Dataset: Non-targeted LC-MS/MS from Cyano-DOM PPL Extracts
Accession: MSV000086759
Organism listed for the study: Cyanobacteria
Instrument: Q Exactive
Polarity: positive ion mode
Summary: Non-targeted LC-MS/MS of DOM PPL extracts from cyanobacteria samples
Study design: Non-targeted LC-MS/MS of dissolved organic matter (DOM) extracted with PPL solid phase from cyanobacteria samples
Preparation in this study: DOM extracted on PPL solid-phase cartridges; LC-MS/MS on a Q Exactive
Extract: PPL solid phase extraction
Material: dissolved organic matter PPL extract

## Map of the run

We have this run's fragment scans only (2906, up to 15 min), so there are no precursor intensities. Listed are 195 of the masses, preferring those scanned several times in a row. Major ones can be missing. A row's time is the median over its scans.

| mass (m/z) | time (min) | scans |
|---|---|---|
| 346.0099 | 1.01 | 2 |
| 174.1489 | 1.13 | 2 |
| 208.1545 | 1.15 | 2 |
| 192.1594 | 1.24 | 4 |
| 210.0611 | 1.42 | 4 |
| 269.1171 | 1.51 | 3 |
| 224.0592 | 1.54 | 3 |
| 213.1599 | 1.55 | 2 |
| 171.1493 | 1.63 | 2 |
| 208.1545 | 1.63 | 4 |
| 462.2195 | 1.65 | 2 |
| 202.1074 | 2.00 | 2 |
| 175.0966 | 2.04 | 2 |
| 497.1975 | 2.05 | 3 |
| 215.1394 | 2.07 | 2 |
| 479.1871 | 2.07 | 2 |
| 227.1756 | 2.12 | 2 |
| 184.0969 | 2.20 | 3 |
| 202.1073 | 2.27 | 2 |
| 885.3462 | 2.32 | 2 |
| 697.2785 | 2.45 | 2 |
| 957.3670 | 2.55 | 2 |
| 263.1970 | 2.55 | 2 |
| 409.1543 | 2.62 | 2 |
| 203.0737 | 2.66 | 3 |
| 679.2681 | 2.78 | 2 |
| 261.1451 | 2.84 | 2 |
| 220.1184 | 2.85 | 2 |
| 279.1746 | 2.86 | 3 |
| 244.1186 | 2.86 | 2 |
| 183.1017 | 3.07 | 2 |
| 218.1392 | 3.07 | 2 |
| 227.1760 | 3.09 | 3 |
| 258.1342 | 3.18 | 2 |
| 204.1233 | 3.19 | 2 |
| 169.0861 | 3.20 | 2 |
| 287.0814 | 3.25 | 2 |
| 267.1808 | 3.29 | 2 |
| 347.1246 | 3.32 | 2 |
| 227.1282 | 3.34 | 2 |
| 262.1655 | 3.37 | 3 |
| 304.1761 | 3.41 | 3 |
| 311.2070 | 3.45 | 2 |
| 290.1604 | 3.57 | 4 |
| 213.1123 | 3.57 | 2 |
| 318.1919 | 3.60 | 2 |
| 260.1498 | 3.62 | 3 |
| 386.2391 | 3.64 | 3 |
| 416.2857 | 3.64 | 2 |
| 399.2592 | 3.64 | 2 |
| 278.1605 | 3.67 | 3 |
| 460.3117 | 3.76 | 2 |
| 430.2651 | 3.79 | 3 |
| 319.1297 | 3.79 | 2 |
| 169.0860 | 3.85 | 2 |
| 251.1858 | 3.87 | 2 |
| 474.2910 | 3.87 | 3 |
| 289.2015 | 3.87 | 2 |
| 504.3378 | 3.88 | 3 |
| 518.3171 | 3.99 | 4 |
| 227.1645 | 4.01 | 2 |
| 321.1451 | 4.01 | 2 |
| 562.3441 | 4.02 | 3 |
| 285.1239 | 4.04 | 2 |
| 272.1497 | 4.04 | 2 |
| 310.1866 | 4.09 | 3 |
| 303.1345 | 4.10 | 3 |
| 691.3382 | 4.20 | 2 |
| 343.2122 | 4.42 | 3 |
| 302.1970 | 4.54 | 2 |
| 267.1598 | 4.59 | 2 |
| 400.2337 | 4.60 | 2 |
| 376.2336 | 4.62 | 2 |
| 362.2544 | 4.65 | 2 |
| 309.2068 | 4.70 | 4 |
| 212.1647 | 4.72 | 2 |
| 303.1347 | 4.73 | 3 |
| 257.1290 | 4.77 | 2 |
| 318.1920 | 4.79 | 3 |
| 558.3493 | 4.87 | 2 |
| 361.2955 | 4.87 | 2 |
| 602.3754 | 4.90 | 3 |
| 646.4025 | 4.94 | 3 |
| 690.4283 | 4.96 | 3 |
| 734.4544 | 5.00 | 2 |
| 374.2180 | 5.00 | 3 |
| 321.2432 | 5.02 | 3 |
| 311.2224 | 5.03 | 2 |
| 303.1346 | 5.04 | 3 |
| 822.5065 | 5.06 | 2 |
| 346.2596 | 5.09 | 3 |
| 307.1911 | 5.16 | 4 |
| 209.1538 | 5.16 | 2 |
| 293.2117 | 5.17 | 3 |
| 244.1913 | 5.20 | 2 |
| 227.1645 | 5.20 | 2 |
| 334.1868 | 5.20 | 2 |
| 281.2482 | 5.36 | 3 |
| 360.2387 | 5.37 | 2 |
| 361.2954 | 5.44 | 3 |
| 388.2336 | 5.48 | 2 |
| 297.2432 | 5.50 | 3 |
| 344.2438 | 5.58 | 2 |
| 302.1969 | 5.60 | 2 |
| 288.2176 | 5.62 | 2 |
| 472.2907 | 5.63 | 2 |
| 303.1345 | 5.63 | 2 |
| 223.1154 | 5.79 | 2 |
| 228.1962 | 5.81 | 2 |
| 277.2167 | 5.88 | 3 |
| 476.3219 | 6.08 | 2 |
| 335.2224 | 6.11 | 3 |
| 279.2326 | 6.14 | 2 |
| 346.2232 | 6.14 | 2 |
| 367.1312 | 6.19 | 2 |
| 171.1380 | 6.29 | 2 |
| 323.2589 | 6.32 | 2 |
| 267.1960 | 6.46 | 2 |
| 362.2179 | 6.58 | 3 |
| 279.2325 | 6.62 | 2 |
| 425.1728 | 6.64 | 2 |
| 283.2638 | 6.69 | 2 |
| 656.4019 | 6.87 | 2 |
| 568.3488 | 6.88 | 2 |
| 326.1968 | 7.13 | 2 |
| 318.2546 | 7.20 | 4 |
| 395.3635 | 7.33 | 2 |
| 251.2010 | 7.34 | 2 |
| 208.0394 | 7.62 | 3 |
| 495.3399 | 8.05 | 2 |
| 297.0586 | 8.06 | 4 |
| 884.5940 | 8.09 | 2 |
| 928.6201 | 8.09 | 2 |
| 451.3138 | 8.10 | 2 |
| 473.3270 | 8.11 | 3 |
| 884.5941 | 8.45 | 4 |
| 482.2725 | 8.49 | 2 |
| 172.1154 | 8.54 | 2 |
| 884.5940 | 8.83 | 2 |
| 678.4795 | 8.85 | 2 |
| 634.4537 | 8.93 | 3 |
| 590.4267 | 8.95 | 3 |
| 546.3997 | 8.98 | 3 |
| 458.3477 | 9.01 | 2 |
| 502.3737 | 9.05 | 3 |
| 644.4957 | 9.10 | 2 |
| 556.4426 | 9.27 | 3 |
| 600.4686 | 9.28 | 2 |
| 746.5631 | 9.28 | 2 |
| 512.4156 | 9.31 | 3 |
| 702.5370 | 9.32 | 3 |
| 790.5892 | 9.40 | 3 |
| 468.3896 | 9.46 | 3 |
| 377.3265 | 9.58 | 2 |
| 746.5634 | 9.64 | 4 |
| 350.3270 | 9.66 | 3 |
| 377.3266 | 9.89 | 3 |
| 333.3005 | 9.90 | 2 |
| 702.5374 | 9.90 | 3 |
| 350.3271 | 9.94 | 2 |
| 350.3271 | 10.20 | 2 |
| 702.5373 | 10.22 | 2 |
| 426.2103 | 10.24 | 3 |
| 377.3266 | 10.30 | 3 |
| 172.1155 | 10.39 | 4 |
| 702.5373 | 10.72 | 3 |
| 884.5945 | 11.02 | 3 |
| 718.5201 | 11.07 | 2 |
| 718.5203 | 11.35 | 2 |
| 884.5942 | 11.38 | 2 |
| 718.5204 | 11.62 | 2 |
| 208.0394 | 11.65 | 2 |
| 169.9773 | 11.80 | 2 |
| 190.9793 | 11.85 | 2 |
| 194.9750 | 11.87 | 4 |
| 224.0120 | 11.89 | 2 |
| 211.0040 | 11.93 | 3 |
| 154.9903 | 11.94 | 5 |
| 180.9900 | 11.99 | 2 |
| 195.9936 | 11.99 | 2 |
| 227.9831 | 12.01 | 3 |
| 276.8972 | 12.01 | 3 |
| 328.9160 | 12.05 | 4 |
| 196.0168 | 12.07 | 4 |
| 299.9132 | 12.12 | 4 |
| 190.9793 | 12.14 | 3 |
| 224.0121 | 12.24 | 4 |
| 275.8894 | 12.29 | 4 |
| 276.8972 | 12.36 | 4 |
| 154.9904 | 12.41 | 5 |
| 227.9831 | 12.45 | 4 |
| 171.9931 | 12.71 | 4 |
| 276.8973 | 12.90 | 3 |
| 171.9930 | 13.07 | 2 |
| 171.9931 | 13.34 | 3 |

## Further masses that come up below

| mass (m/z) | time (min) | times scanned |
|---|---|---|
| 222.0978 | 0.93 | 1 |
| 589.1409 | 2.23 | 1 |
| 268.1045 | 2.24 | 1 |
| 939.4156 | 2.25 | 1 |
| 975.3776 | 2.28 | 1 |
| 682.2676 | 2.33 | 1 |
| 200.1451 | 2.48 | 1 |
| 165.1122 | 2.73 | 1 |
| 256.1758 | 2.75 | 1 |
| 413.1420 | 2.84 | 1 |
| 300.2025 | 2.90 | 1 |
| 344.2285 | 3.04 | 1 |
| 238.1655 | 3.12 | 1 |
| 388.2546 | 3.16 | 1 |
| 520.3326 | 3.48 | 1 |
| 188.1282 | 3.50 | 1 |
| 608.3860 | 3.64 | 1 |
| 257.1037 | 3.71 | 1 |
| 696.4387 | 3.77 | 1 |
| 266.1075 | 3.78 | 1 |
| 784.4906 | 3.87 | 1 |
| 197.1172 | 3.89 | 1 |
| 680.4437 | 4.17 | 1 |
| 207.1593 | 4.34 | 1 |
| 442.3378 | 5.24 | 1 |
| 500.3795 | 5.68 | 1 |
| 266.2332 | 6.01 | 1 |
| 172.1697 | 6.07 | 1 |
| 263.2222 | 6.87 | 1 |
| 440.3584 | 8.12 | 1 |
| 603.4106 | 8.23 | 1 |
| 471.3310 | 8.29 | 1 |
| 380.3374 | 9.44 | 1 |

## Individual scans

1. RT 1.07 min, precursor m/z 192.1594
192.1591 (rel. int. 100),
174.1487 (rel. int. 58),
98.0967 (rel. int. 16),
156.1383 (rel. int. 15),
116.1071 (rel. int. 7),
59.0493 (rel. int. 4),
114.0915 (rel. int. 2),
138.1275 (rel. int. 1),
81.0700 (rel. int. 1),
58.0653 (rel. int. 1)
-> C9H21NO3, seen as [M+H]+. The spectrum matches Triisopropanolamine, C(C)(O)CN(CC(C)O)CC(C)O (MSI level 2).
Annotated peaks:
  192.1591 C9H22NO3+ (precursor)
  174.1487 C9H20NO2+ loss of H2O
  156.1383 C9H18NO+ loss of 2 H2O
  138.1275 C9H16N+ loss of 3 H2O
  116.1071 C6H14NO+ loss of C3H8O2
  114.0915 C6H12NO+
  98.0967 C6H12N+
  81.0700 C6H9+
  59.0493 C3H7O+

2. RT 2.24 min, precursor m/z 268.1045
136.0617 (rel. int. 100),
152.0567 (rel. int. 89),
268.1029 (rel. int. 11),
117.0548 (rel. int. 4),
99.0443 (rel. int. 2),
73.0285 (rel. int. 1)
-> Likely Adenosine, Nc1ncnc2c1ncn2C1OC(CO)C(O)C1O or a close isomer (C10H13N5O4, [M+H]+).
Ranked candidates for C10H13N5O4 [M+H]+:
  41% Adenosine, Nc1ncnc2c1ncn2C1OC(CO)C(O)C1O
  59% other
Annotated peaks:
  268.1029 C10H14N5O4+ (precursor)
  152.0567 C5H6N5O+
  136.0617 C5H6N5+
  117.0548 C5H9O3+

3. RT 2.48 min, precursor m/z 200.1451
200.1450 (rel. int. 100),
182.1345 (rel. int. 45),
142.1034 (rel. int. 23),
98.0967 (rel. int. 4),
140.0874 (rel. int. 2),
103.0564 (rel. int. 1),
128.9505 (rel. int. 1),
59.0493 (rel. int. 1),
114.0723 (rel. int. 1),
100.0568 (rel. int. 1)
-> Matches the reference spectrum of Triisopropanolamine borate. Formula C9H18BNO3, ion [M+H]+, structure CC1CN2CC(C)OB(O1)OC(C)C2.

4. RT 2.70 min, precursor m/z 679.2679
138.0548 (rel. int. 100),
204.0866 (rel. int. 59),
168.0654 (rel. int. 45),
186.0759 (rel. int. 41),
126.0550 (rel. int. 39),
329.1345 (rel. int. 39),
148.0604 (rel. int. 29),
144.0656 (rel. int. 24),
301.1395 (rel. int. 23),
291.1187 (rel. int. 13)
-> [M+H]+ of (NAG)(anNAM)-Ae (C27H42N4O16); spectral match. CC(=O)NC1C(OC2C3COC(O3)C(NC(C)=O)C2OC(C)C(=O)NC(C)C(=O)NC(CCC(=O)O)C(=O)O)OC(CO)C(O)C1O.
Annotated peaks:
  329.1345 C14H21N2O7+
  301.1395 C13H21N2O6+
  291.1187 C11H19N2O7+ from *OC(C)C(=O)NC(C)C(=O)NC(CCC(=O)O)C(=O)O
  204.0866 C8H14NO5+ HexNAc oxonium
  186.0759 C8H12NO4+
  168.0654 C8H10NO3+
  148.0604 C5H10NO4+ from *NC(CCC(=O)O)C(=O)O
  144.0656 C6H10NO3+
  138.0548 C7H8NO2+
  126.0550 C6H8NO2+

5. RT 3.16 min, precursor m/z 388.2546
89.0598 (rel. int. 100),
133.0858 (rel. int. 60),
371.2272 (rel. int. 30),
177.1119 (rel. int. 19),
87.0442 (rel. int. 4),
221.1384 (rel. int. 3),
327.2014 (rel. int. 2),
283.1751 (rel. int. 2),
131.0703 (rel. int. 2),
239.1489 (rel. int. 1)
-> Best structure, with high confidence: Octaethylene glycol, OCCOCCOCCOCCOCCOCCOCCOCCO (C16H34O9, [M+NH4]+). Class: Organooxygen compounds.
Ranked candidates for C16H34O9 [M+NH4]+:
  92% Octaethylene glycol, OCCOCCOCCOCCOCCOCCOCCOCCO
  8% other
Annotated peaks:
  371.2272 C16H35O9+ loss of NH3
  177.1119 C8H17O4+ from *CCOCCOCCOCCO
  133.0858 C6H13O3+ from *CCOCCOCCO
  89.0598 C4H9O2+ from *CCOCCO

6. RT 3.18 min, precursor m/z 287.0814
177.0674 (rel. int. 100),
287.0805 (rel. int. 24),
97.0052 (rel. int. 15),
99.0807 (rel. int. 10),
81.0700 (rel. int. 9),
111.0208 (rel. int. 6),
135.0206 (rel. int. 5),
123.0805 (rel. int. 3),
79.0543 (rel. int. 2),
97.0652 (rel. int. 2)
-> Likely CCC1(COP(C)(=O)OC)COP(C)(=O)OC1 (C9H20O6P2, [M+H]+). Class: Organooxygen compounds.
Ranked candidates for C9H20O6P2 [M+H]+:
  77% CCC1(COP(C)(=O)OC)COP(C)(=O)OC1
  23% other
Annotated peaks:
  287.0805 C9H21O6P2+ (precursor)
  177.0674 C7H14O3P+ from *CC1(CC)COP(C)(=O)OC1
  135.0206 C4H8O3P+
  111.0208 C2H8O3P+
  99.0807 C6H11O+
  97.0052 CH6O3P+
  81.0700 C6H9+

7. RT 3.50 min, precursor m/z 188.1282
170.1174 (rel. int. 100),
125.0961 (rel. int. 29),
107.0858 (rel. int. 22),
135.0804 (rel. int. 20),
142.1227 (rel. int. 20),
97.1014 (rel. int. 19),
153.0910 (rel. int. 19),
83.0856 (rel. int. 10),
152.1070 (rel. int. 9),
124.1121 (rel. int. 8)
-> Tentatively 9-amino-9-oxononanoic acid, NC(=O)CCCCCCCC(=O)O (C9H17NO3, [M+H]+).
Ranked candidates for C9H17NO3 [M+H]+:
  53% 9-amino-9-oxononanoic acid, NC(=O)CCCCCCCC(=O)O
  7% 8-amino-7-oxononanoic acid, CC(N)C(=O)CCCCCC(=O)O
  5% 8-amino-2-methyl-8-oxooctanoic acid, CC(CCCCCC(N)=O)C(=O)O
  35% other
Annotated peaks:
  170.1174 C9H16NO2+ loss of H2O
  153.0910 C9H13O2+ loss of H2O + NH3
  152.1070 C9H14NO+ loss of 2 H2O
  142.1227 C8H16NO+ loss of CH2O2
  135.0804 C9H11O+ loss of 2 H2O + NH3
  125.0961 C8H13O+ loss of CH5NO2
  124.1121 C8H14N+ loss of CH2O2 + H2O
  107.0858 C8H11+
  97.1014 C7H13+ loss of C2H5NO3
  83.0856 C6H11+

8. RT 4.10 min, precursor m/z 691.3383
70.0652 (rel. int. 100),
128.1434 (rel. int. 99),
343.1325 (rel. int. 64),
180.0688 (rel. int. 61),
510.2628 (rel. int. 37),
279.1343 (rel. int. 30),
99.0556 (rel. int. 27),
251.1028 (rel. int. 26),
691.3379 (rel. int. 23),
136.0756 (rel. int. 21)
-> Tentatively Microginin 690, CCCCCCCC(N)C(O)C(=O)NC(Cc1ccc(O)cc1)C(=O)N(C)C(CC[S+](C)[O-])C(=O)NC(Cc1ccc(O)cc1)C(=O)O or a related isomer (C34H50N4O9S, [M+H]+). Class: Peptidomimetics.
Annotated peaks:
  691.3379 C34H51N4O9S+ (precursor)
  279.1343 C14H19N2O4+
  251.1028 C12H15N2O4+
  180.0688 C6H14NO3S+
  136.0756 C8H10NO+
  128.1434 C8H18N+
  99.0556 C4H7N2O+
  70.0652 C4H8N+

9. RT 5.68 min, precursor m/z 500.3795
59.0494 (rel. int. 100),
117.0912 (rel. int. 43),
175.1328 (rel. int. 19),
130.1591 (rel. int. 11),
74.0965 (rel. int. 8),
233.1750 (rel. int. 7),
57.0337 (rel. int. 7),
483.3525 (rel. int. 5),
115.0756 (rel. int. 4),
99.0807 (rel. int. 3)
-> Likely PPG (8), CC(O)COC(C)COC(C)COC(C)COC(C)COC(C)COC(C)COC(C)CO (C24H50O9, [M+NH4]+). Class: Organooxygen compounds.
Ranked candidates for C24H50O9 [M+NH4]+:
  72% PPG (8), CC(O)COC(C)COC(C)COC(C)COC(C)COC(C)COC(C)COC(C)CO
  6% CC(O)COC(C)COC(C)COC(C)COCC(C)OCC(C)OCC(C)OCC(C)O
  22% other
Annotated peaks:
  483.3525 C24H51O9+ loss of NH3
  233.1750 C12H25O4+
  175.1328 C9H19O3+
  117.0912 C6H13O2+
  115.0756 C6H11O2+
  59.0494 C3H7O+
  57.0337 C3H5O+

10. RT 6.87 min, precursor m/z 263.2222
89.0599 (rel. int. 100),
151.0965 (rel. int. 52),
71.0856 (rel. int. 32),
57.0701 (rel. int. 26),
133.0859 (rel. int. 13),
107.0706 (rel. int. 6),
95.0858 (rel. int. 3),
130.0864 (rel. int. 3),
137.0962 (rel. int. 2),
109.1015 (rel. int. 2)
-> Likely 2-[2-(2-octoxyethoxy)ethoxy]ethanol, CCCCCCCCOCCOCCOCCO (C14H30O4, [M+H]+). Class: Organooxygen compounds.
Ranked candidates for C14H30O4 [M+H]+:
  70% 2-[2-(2-octoxyethoxy)ethoxy]ethanol, CCCCCCCCOCCOCCOCCO
  4% 2-[2-[2-(2-ethylhexoxy)ethoxy]ethoxy]ethanol, CCCCC(CC)COCCOCCOCCO
  26% other
Annotated peaks:
  151.0965 C6H15O4+ from *OCCOCCOCCO
  107.0706 C4H11O3+ from *OCCOCCO
  71.0856 C5H11+ from *CCCCC
  57.0701 C4H9+ from *CCCC

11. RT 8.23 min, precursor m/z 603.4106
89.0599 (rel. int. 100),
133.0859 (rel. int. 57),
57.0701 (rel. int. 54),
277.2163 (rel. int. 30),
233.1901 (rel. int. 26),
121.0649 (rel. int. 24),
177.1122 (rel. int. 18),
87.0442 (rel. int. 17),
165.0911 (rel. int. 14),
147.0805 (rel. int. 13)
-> Tentatively Igepal CA, CC(C)(C)CC(C)(C)c1ccc(OCCOCCOCCOCCOCCOCCOCCOCCOCCO)cc1 (C32H58O10, [M+H]+). Class: Benzene and substituted derivatives.
Ranked candidates for C32H58O10 [M+H]+:
  58% Igepal CA, CC(C)(C)CC(C)(C)c1ccc(OCCOCCOCCOCCOCCOCCOCCOCCOCCO)cc1
  42% other
Annotated peaks:
  277.2163 C18H29O2+
  233.1901 C16H25O+
  177.1122 C8H17O4+
  165.0911 C10H13O2+
  147.0805 C10H11O+
  133.0859 C6H13O3+
  121.0649 C8H9O+
  89.0599 C4H9O2+
  87.0442 C4H7O2+
  57.0701 C4H9+

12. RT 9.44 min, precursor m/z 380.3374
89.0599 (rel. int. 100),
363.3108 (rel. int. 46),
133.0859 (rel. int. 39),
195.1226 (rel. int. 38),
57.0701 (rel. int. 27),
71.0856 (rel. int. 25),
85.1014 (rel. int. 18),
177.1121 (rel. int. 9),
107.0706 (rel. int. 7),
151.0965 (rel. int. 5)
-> Likely 3,6,9,12-Tetraoxatetracosan-1-ol, CCCCCCCCCCCCOCCOCCOCCOCCO or a close isomer (C20H42O5, [M+NH4]+).
Annotated peaks:
  363.3108 C20H43O5+ loss of NH3
  195.1226 C8H19O5+
  151.0965 C6H15O4+
  107.0706 C4H11O3+
  85.1014 C6H13+
  71.0856 C5H11+
  57.0701 C4H9+

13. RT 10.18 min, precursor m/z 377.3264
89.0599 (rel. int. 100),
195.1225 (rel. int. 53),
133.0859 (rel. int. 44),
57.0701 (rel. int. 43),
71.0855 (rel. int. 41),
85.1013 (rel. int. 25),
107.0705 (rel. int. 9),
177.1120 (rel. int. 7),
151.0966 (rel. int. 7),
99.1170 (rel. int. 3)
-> Tentatively 2-[2-[2-(2-tridecoxyethoxy)ethoxy]ethoxy]ethanol, CCCCCCCCCCCCCOCCOCCOCCOCCO or a related isomer (C21H44O5, [M+H]+). Class: Organooxygen compounds.
Annotated peaks:
  195.1225 C8H19O5+
  151.0966 C6H15O4+
  107.0705 C4H11O3+
  85.1013 C6H13+
  71.0855 C5H11+
  57.0701 C4H9+

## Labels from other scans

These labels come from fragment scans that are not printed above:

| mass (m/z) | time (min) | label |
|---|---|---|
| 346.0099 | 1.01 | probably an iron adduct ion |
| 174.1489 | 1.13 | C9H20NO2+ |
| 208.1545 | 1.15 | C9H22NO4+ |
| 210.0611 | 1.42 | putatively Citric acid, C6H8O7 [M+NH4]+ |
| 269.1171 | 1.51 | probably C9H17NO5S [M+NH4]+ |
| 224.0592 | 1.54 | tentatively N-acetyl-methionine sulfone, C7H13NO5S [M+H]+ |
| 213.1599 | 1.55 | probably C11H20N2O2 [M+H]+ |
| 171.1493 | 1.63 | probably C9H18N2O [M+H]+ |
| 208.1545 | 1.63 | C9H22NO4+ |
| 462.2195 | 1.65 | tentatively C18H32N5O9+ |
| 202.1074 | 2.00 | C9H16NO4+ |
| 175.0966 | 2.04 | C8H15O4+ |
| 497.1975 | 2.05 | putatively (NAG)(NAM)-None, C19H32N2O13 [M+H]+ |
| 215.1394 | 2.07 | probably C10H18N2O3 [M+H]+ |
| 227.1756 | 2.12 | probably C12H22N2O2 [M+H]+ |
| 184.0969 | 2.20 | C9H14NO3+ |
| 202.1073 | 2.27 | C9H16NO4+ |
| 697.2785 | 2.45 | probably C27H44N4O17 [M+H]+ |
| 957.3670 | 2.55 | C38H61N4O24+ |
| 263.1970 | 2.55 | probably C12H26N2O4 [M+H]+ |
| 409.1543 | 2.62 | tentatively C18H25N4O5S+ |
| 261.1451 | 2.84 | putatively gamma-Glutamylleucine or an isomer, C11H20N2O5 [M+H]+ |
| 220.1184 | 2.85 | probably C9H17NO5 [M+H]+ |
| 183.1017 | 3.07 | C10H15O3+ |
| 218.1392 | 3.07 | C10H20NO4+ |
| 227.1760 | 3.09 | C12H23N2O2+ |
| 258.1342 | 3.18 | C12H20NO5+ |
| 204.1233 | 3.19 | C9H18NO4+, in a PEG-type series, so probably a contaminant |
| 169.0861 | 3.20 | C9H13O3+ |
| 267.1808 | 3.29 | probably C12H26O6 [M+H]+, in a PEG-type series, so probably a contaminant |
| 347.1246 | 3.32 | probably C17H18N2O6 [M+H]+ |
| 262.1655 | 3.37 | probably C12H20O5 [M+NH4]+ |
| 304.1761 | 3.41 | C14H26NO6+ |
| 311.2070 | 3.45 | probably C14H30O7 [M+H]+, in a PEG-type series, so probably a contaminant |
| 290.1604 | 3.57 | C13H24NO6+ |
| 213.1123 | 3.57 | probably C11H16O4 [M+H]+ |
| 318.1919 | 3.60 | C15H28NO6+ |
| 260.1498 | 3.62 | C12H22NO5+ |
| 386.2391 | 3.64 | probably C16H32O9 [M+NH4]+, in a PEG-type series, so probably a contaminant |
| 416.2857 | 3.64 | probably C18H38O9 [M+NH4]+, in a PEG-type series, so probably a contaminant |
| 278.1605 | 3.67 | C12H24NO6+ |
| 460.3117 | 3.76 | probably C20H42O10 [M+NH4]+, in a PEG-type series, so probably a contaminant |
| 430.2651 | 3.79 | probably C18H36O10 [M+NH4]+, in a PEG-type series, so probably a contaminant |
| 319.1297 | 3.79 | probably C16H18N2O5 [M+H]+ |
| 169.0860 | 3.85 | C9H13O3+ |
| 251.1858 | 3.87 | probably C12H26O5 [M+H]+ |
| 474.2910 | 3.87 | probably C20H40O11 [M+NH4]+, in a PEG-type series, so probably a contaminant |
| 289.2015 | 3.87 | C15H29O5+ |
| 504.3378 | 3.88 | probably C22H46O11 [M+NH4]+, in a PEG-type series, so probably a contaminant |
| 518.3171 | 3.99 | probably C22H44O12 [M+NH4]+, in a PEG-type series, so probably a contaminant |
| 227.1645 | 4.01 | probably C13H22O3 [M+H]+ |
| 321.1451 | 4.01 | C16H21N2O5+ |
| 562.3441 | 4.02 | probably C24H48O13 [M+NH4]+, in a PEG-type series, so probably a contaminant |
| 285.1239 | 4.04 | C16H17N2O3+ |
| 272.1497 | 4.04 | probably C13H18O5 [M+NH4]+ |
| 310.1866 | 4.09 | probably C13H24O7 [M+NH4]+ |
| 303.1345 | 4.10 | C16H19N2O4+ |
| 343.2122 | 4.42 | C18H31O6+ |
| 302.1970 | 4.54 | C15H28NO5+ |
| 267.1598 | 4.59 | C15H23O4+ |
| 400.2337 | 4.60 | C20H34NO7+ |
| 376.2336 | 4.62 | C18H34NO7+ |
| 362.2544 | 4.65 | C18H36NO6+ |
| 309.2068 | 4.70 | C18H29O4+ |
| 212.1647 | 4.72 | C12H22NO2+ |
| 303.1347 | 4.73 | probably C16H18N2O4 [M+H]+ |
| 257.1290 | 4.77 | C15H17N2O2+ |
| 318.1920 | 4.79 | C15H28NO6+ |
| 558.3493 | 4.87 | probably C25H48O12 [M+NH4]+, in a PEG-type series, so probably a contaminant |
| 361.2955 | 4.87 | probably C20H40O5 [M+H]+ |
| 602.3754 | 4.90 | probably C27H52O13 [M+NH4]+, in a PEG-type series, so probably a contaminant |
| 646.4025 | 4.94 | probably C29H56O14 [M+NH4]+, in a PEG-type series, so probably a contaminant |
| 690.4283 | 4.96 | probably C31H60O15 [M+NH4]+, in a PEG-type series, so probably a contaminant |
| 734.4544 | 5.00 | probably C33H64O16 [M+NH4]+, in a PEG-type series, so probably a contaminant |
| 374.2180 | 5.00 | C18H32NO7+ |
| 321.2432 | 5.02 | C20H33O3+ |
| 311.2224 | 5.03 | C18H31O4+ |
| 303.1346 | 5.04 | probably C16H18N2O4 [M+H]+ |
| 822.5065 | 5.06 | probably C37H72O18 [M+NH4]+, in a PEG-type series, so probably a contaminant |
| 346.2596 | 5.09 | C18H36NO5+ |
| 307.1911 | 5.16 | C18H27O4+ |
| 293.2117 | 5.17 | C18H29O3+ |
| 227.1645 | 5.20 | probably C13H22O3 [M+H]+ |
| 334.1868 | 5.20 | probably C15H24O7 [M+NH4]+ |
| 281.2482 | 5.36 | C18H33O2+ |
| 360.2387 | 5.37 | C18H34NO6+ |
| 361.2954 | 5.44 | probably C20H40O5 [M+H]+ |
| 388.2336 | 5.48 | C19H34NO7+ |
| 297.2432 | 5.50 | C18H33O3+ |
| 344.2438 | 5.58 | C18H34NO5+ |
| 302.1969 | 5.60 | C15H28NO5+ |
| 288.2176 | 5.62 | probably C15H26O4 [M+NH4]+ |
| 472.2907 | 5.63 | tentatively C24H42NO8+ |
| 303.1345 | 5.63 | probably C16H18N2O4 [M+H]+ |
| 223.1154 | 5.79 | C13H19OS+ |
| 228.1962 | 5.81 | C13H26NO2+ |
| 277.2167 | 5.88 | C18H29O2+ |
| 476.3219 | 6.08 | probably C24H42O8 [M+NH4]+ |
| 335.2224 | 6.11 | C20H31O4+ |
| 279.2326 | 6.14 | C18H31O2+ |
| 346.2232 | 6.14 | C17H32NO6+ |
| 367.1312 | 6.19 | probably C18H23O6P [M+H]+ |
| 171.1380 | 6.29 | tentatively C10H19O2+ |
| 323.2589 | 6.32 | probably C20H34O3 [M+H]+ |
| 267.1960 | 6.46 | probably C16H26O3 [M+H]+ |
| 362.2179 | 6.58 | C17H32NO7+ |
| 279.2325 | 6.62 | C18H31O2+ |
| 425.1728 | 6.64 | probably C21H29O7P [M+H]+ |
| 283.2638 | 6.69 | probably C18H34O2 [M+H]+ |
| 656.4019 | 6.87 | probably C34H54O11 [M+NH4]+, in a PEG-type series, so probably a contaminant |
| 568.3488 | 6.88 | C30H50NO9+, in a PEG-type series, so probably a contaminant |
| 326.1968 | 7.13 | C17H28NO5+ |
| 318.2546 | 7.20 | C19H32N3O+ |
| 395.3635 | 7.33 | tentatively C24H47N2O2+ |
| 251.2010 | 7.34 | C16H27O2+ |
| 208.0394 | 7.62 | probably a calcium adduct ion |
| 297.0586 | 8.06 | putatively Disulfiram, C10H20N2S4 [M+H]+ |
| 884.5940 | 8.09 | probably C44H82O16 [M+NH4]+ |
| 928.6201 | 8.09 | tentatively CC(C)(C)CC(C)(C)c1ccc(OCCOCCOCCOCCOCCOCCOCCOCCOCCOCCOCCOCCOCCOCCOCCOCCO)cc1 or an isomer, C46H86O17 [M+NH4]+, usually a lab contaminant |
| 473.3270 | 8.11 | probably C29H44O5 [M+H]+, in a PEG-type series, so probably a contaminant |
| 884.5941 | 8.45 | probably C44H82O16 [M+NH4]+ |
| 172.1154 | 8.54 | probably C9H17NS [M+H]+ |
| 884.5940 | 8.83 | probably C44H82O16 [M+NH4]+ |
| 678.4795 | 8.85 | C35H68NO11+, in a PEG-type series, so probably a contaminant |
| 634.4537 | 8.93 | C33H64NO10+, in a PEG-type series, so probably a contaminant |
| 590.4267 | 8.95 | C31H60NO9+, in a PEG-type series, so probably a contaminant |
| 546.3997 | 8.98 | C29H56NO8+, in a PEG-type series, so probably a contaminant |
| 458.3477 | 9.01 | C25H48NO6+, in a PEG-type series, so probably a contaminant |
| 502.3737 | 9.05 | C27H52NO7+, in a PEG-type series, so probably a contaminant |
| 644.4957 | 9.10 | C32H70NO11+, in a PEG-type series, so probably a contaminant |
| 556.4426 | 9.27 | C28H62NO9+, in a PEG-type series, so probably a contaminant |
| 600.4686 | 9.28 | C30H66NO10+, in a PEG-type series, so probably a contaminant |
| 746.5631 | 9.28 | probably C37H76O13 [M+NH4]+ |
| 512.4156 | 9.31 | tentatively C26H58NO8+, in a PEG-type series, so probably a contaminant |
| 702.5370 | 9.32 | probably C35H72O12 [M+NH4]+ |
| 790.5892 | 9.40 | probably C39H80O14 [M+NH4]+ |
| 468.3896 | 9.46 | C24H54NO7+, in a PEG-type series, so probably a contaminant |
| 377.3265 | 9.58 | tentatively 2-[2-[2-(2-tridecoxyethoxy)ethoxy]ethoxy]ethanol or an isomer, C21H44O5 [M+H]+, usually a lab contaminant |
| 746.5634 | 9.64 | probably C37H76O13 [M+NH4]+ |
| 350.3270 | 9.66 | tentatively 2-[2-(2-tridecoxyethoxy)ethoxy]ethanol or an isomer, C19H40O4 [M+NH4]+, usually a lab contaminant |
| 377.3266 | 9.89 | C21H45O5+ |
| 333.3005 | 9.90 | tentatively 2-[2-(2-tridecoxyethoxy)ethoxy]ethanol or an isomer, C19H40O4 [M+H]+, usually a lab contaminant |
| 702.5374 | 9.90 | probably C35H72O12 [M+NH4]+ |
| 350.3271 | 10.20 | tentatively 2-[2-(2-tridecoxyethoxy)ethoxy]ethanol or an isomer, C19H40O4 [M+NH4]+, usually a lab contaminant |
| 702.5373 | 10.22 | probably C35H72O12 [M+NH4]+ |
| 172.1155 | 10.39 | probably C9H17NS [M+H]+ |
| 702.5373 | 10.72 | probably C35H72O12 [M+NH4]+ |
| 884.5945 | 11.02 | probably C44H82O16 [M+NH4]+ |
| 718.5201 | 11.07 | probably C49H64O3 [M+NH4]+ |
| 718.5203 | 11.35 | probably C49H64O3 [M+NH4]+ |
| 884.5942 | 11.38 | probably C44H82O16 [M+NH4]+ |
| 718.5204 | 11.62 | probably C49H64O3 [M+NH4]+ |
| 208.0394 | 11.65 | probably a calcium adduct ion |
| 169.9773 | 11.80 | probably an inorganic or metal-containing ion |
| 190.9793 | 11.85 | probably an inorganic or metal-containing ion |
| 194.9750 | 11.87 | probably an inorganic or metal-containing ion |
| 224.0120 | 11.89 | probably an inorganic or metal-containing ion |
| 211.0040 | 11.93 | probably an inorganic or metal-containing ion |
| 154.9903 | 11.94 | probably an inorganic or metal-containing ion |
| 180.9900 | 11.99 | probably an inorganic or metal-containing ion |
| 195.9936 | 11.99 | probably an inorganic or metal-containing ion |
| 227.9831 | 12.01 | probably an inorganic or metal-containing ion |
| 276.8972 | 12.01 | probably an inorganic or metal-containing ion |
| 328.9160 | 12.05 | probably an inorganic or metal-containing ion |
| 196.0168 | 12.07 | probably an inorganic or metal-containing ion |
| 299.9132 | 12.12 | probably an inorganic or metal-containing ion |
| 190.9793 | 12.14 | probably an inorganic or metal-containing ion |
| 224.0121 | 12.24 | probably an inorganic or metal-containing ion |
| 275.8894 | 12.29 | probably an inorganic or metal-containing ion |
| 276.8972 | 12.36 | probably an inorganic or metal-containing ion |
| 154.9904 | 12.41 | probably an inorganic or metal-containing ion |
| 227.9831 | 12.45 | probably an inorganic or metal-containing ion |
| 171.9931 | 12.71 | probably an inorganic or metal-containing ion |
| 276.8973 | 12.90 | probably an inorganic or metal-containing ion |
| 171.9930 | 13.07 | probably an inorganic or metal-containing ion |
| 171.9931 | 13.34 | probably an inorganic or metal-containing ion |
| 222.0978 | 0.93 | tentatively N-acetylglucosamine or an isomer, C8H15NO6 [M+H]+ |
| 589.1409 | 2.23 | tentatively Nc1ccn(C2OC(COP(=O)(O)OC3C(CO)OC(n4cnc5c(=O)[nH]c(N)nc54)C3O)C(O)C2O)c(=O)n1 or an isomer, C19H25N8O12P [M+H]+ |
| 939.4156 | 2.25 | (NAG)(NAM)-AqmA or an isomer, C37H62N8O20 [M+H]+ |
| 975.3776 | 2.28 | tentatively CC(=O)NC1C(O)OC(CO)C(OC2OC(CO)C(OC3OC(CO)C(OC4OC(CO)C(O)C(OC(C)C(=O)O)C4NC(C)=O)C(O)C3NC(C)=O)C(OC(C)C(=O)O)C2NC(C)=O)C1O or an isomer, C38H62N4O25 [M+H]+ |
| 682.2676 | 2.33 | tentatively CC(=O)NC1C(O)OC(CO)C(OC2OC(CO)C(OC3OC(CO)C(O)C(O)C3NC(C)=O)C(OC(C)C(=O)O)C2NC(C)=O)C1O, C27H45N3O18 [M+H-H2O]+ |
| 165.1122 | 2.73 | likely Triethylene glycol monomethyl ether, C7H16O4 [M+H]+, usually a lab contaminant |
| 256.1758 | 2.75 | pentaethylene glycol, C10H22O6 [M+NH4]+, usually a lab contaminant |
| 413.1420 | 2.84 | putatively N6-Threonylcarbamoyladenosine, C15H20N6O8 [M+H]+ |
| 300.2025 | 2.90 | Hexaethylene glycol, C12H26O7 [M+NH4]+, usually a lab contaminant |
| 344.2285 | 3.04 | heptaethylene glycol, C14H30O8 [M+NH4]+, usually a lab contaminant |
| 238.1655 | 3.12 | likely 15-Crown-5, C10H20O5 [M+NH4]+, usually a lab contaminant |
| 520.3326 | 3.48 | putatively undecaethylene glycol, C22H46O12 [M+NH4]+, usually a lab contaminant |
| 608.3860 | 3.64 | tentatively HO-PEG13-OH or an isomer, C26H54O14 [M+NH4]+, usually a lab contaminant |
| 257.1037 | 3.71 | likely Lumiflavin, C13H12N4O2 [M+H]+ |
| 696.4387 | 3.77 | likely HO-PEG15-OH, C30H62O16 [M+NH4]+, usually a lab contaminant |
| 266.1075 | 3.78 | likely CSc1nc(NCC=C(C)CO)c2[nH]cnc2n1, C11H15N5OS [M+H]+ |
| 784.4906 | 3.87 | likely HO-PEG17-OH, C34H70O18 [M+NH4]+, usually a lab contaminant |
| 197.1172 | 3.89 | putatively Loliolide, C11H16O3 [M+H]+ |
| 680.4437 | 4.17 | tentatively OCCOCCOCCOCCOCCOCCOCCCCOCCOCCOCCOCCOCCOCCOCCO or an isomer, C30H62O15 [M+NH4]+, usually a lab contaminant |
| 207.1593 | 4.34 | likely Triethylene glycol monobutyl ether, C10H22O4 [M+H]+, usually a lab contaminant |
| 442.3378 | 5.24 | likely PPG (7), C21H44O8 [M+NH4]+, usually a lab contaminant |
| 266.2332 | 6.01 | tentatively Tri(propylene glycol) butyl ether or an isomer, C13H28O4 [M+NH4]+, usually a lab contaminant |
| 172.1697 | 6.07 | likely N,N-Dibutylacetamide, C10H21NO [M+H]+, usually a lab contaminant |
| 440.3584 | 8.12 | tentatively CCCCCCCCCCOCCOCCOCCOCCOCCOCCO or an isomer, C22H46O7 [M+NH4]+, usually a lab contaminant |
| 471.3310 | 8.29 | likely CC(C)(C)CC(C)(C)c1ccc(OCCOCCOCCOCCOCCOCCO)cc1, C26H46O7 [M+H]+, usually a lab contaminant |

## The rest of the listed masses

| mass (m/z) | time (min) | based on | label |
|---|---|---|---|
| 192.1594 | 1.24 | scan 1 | putatively Triisopropanolamine, C9H21NO3 [M+H]+, usually a lab contaminant |
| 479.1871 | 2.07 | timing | probably [M+H-H2O]+ of the molecule that gives 497.1975 (putatively (NAG)(NAM)-None) |
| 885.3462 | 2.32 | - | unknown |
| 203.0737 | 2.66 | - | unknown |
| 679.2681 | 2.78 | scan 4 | putatively (NAG)(anNAM)-Ae, C27H42N4O16 [M+H]+ |
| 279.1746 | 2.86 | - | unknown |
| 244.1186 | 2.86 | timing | probably [M+H-NH3]+ of the molecule that gives 261.1451 (putatively gamma-Glutamylleucine or an isomer) |
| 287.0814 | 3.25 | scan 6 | likely CCC1(COP(C)(=O)OC)COP(C)(=O)OC1, C9H20O6P2 [M+H]+, usually a lab contaminant |
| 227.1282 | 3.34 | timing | probably [M+H-H2O]+ of the molecule that gives 262.1655 (C12H20O5) |
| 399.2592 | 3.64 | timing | probably [M+H]+ of the molecule that gives 416.2857 (C18H38O9), in a PEG-type series, so probably a contaminant |
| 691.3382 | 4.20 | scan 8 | tentatively Microginin 690 or an isomer, C34H50N4O9S [M+H]+ |
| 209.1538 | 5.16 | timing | probably [M+H-H2O]+ of the molecule that gives 227.1645 (C13H22O3) |
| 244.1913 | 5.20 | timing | probably [M+NH4]+ of the molecule that gives 227.1645 (C13H22O3) |
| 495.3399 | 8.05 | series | probably an ethoxylated polymer, in a series with steps of C2H4O |
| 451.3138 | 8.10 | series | probably an ethoxylated polymer, in a series with steps of C2H4O |
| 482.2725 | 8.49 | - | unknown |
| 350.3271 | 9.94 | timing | probably [M+NH4]+ of the molecule that gives 333.3005 (tentatively 2-[2-(2-tridecoxyethoxy)ethoxy]ethanol or an isomer), usually a lab contaminant |
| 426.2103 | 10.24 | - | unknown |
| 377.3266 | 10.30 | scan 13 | tentatively 2-[2-[2-(2-tridecoxyethoxy)ethoxy]ethoxy]ethanol or an isomer, C21H44O5 [M+H]+, usually a lab contaminant |
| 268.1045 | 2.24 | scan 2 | likely Adenosine or an isomer, C10H13N5O4 [M+H]+ |
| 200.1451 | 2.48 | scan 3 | putatively Triisopropanolamine borate, C9H18BNO3 [M+H]+, usually a lab contaminant |
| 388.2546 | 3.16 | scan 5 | Octaethylene glycol, C16H34O9 [M+NH4]+, usually a lab contaminant |
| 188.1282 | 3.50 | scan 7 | tentatively 9-amino-9-oxononanoic acid, C9H17NO3 [M+H]+ |
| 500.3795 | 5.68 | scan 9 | likely PPG (8), C24H50O9 [M+NH4]+, usually a lab contaminant |
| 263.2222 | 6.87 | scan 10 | likely 2-[2-(2-octoxyethoxy)ethoxy]ethanol, C14H30O4 [M+H]+, usually a lab contaminant |
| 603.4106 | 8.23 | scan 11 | tentatively Igepal CA, C32H58O10 [M+H]+, usually a lab contaminant |
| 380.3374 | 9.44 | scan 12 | likely 3,6,9,12-Tetraoxatetracosan-1-ol or an isomer, C20H42O5 [M+NH4]+, usually a lab contaminant |

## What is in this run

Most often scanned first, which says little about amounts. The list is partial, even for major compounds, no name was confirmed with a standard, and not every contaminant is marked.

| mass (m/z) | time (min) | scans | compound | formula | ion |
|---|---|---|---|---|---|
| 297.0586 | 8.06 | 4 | putatively Disulfiram | C10H20N2S4 | [M+H]+ |
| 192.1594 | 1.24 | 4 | putatively Triisopropanolamine, usually a lab contaminant | C9H21NO3 | [M+H]+ |
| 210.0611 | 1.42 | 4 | putatively Citric acid | C6H8O7 | [M+NH4]+ |
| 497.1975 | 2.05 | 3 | putatively (NAG)(NAM)-None | C19H32N2O13 | [M+H]+ |
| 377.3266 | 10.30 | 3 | tentatively 2-[2-[2-(2-tridecoxyethoxy)ethoxy]ethoxy]ethanol or an isomer, usually a lab contaminant | C21H44O5 | [M+H]+ |
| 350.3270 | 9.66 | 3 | tentatively 2-[2-(2-tridecoxyethoxy)ethoxy]ethanol or an isomer, usually a lab contaminant | C19H40O4 | [M+NH4]+ |
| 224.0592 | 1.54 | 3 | tentatively N-acetyl-methionine sulfone | C7H13NO5S | [M+H]+ |
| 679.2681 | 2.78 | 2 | putatively (NAG)(anNAM)-Ae | C27H42N4O16 | [M+H]+ |
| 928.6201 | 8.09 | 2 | tentatively CC(C)(C)CC(C)(C)c1ccc(OCCOCCOCCOCCOCCOCCOCCOCCOCCOCCOCCOCCOCCOCCOCCOCCO)cc1 or an isomer, usually a lab contaminant | C46H86O17 | [M+NH4]+ |
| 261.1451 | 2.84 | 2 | putatively gamma-Glutamylleucine or an isomer | C11H20N2O5 | [M+H]+ |
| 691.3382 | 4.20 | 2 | tentatively Microginin 690 or an isomer | C34H50N4O9S | [M+H]+ |
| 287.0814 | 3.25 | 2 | likely CCC1(COP(C)(=O)OC)COP(C)(=O)OC1, usually a lab contaminant | C9H20O6P2 | [M+H]+ |
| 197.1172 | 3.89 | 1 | putatively Loliolide | C11H16O3 | [M+H]+ |
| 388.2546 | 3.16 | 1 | Octaethylene glycol, usually a lab contaminant | C16H34O9 | [M+NH4]+ |
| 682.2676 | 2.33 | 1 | tentatively CC(=O)NC1C(O)OC(CO)C(OC2OC(CO)C(OC3OC(CO)C(O)C(O)C3NC(C)=O)C(OC(C)C(=O)O)C2NC(C)=O)C1O | C27H45N3O18 | [M+H-H2O]+ |
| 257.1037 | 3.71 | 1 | likely Lumiflavin | C13H12N4O2 | [M+H]+ |
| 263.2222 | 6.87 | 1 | likely 2-[2-(2-octoxyethoxy)ethoxy]ethanol, usually a lab contaminant | C14H30O4 | [M+H]+ |
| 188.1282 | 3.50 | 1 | tentatively 9-amino-9-oxononanoic acid | C9H17NO3 | [M+H]+ |
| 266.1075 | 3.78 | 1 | likely CSc1nc(NCC=C(C)CO)c2[nH]cnc2n1 | C11H15N5OS | [M+H]+ |
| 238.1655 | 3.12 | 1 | likely 15-Crown-5, usually a lab contaminant | C10H20O5 | [M+NH4]+ |
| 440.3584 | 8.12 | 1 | tentatively CCCCCCCCCCOCCOCCOCCOCCOCCOCCO or an isomer, usually a lab contaminant | C22H46O7 | [M+NH4]+ |
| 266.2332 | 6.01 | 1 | tentatively Tri(propylene glycol) butyl ether or an isomer, usually a lab contaminant | C13H28O4 | [M+NH4]+ |
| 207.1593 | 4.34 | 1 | likely Triethylene glycol monobutyl ether, usually a lab contaminant | C10H22O4 | [M+H]+ |
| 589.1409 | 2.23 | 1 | tentatively Nc1ccn(C2OC(COP(=O)(O)OC3C(CO)OC(n4cnc5c(=O)[nH]c(N)nc54)C3O)C(O)C2O)c(=O)n1 or an isomer | C19H25N8O12P | [M+H]+ |
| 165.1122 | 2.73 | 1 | likely Triethylene glycol monomethyl ether, usually a lab contaminant | C7H16O4 | [M+H]+ |
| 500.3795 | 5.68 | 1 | likely PPG (8), usually a lab contaminant | C24H50O9 | [M+NH4]+ |
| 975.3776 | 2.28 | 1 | tentatively CC(=O)NC1C(O)OC(CO)C(OC2OC(CO)C(OC3OC(CO)C(OC4OC(CO)C(O)C(OC(C)C(=O)O)C4NC(C)=O)C(O)C3NC(C)=O)C(OC(C)C(=O)O)C2NC(C)=O)C1O or an isomer | C38H62N4O25 | [M+H]+ |
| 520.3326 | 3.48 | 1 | putatively undecaethylene glycol, usually a lab contaminant | C22H46O12 | [M+NH4]+ |
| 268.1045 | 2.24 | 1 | likely Adenosine or an isomer | C10H13N5O4 | [M+H]+ |
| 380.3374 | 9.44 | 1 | likely 3,6,9,12-Tetraoxatetracosan-1-ol or an isomer, usually a lab contaminant | C20H42O5 | [M+NH4]+ |
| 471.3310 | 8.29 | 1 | likely CC(C)(C)CC(C)(C)c1ccc(OCCOCCOCCOCCOCCOCCO)cc1, usually a lab contaminant | C26H46O7 | [M+H]+ |
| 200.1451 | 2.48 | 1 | putatively Triisopropanolamine borate, usually a lab contaminant | C9H18BNO3 | [M+H]+ |
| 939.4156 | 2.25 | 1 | (NAG)(NAM)-AqmA or an isomer | C37H62N8O20 | [M+H]+ |
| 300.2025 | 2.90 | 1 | Hexaethylene glycol, usually a lab contaminant | C12H26O7 | [M+NH4]+ |
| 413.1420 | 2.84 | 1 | putatively N6-Threonylcarbamoyladenosine | C15H20N6O8 | [M+H]+ |
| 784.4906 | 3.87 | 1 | likely HO-PEG17-OH, usually a lab contaminant | C34H70O18 | [M+NH4]+ |
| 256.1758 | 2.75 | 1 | pentaethylene glycol, usually a lab contaminant | C10H22O6 | [M+NH4]+ |
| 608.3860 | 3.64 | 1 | tentatively HO-PEG13-OH or an isomer, usually a lab contaminant | C26H54O14 | [M+NH4]+ |
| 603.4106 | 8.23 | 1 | tentatively Igepal CA, usually a lab contaminant | C32H58O10 | [M+H]+ |
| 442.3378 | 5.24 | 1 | likely PPG (7), usually a lab contaminant | C21H44O8 | [M+NH4]+ |
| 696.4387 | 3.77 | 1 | likely HO-PEG15-OH, usually a lab contaminant | C30H62O16 | [M+NH4]+ |
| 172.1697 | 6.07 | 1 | likely N,N-Dibutylacetamide, usually a lab contaminant | C10H21NO | [M+H]+ |
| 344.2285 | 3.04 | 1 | heptaethylene glycol, usually a lab contaminant | C14H30O8 | [M+NH4]+ |
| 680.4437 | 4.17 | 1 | tentatively OCCOCCOCCOCCOCCOCCOCCCCOCCOCCOCCOCCOCCOCCOCCO or an isomer, usually a lab contaminant | C30H62O15 | [M+NH4]+ |
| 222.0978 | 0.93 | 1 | tentatively N-acetylglucosamine or an isomer | C8H15NO6 | [M+H]+ |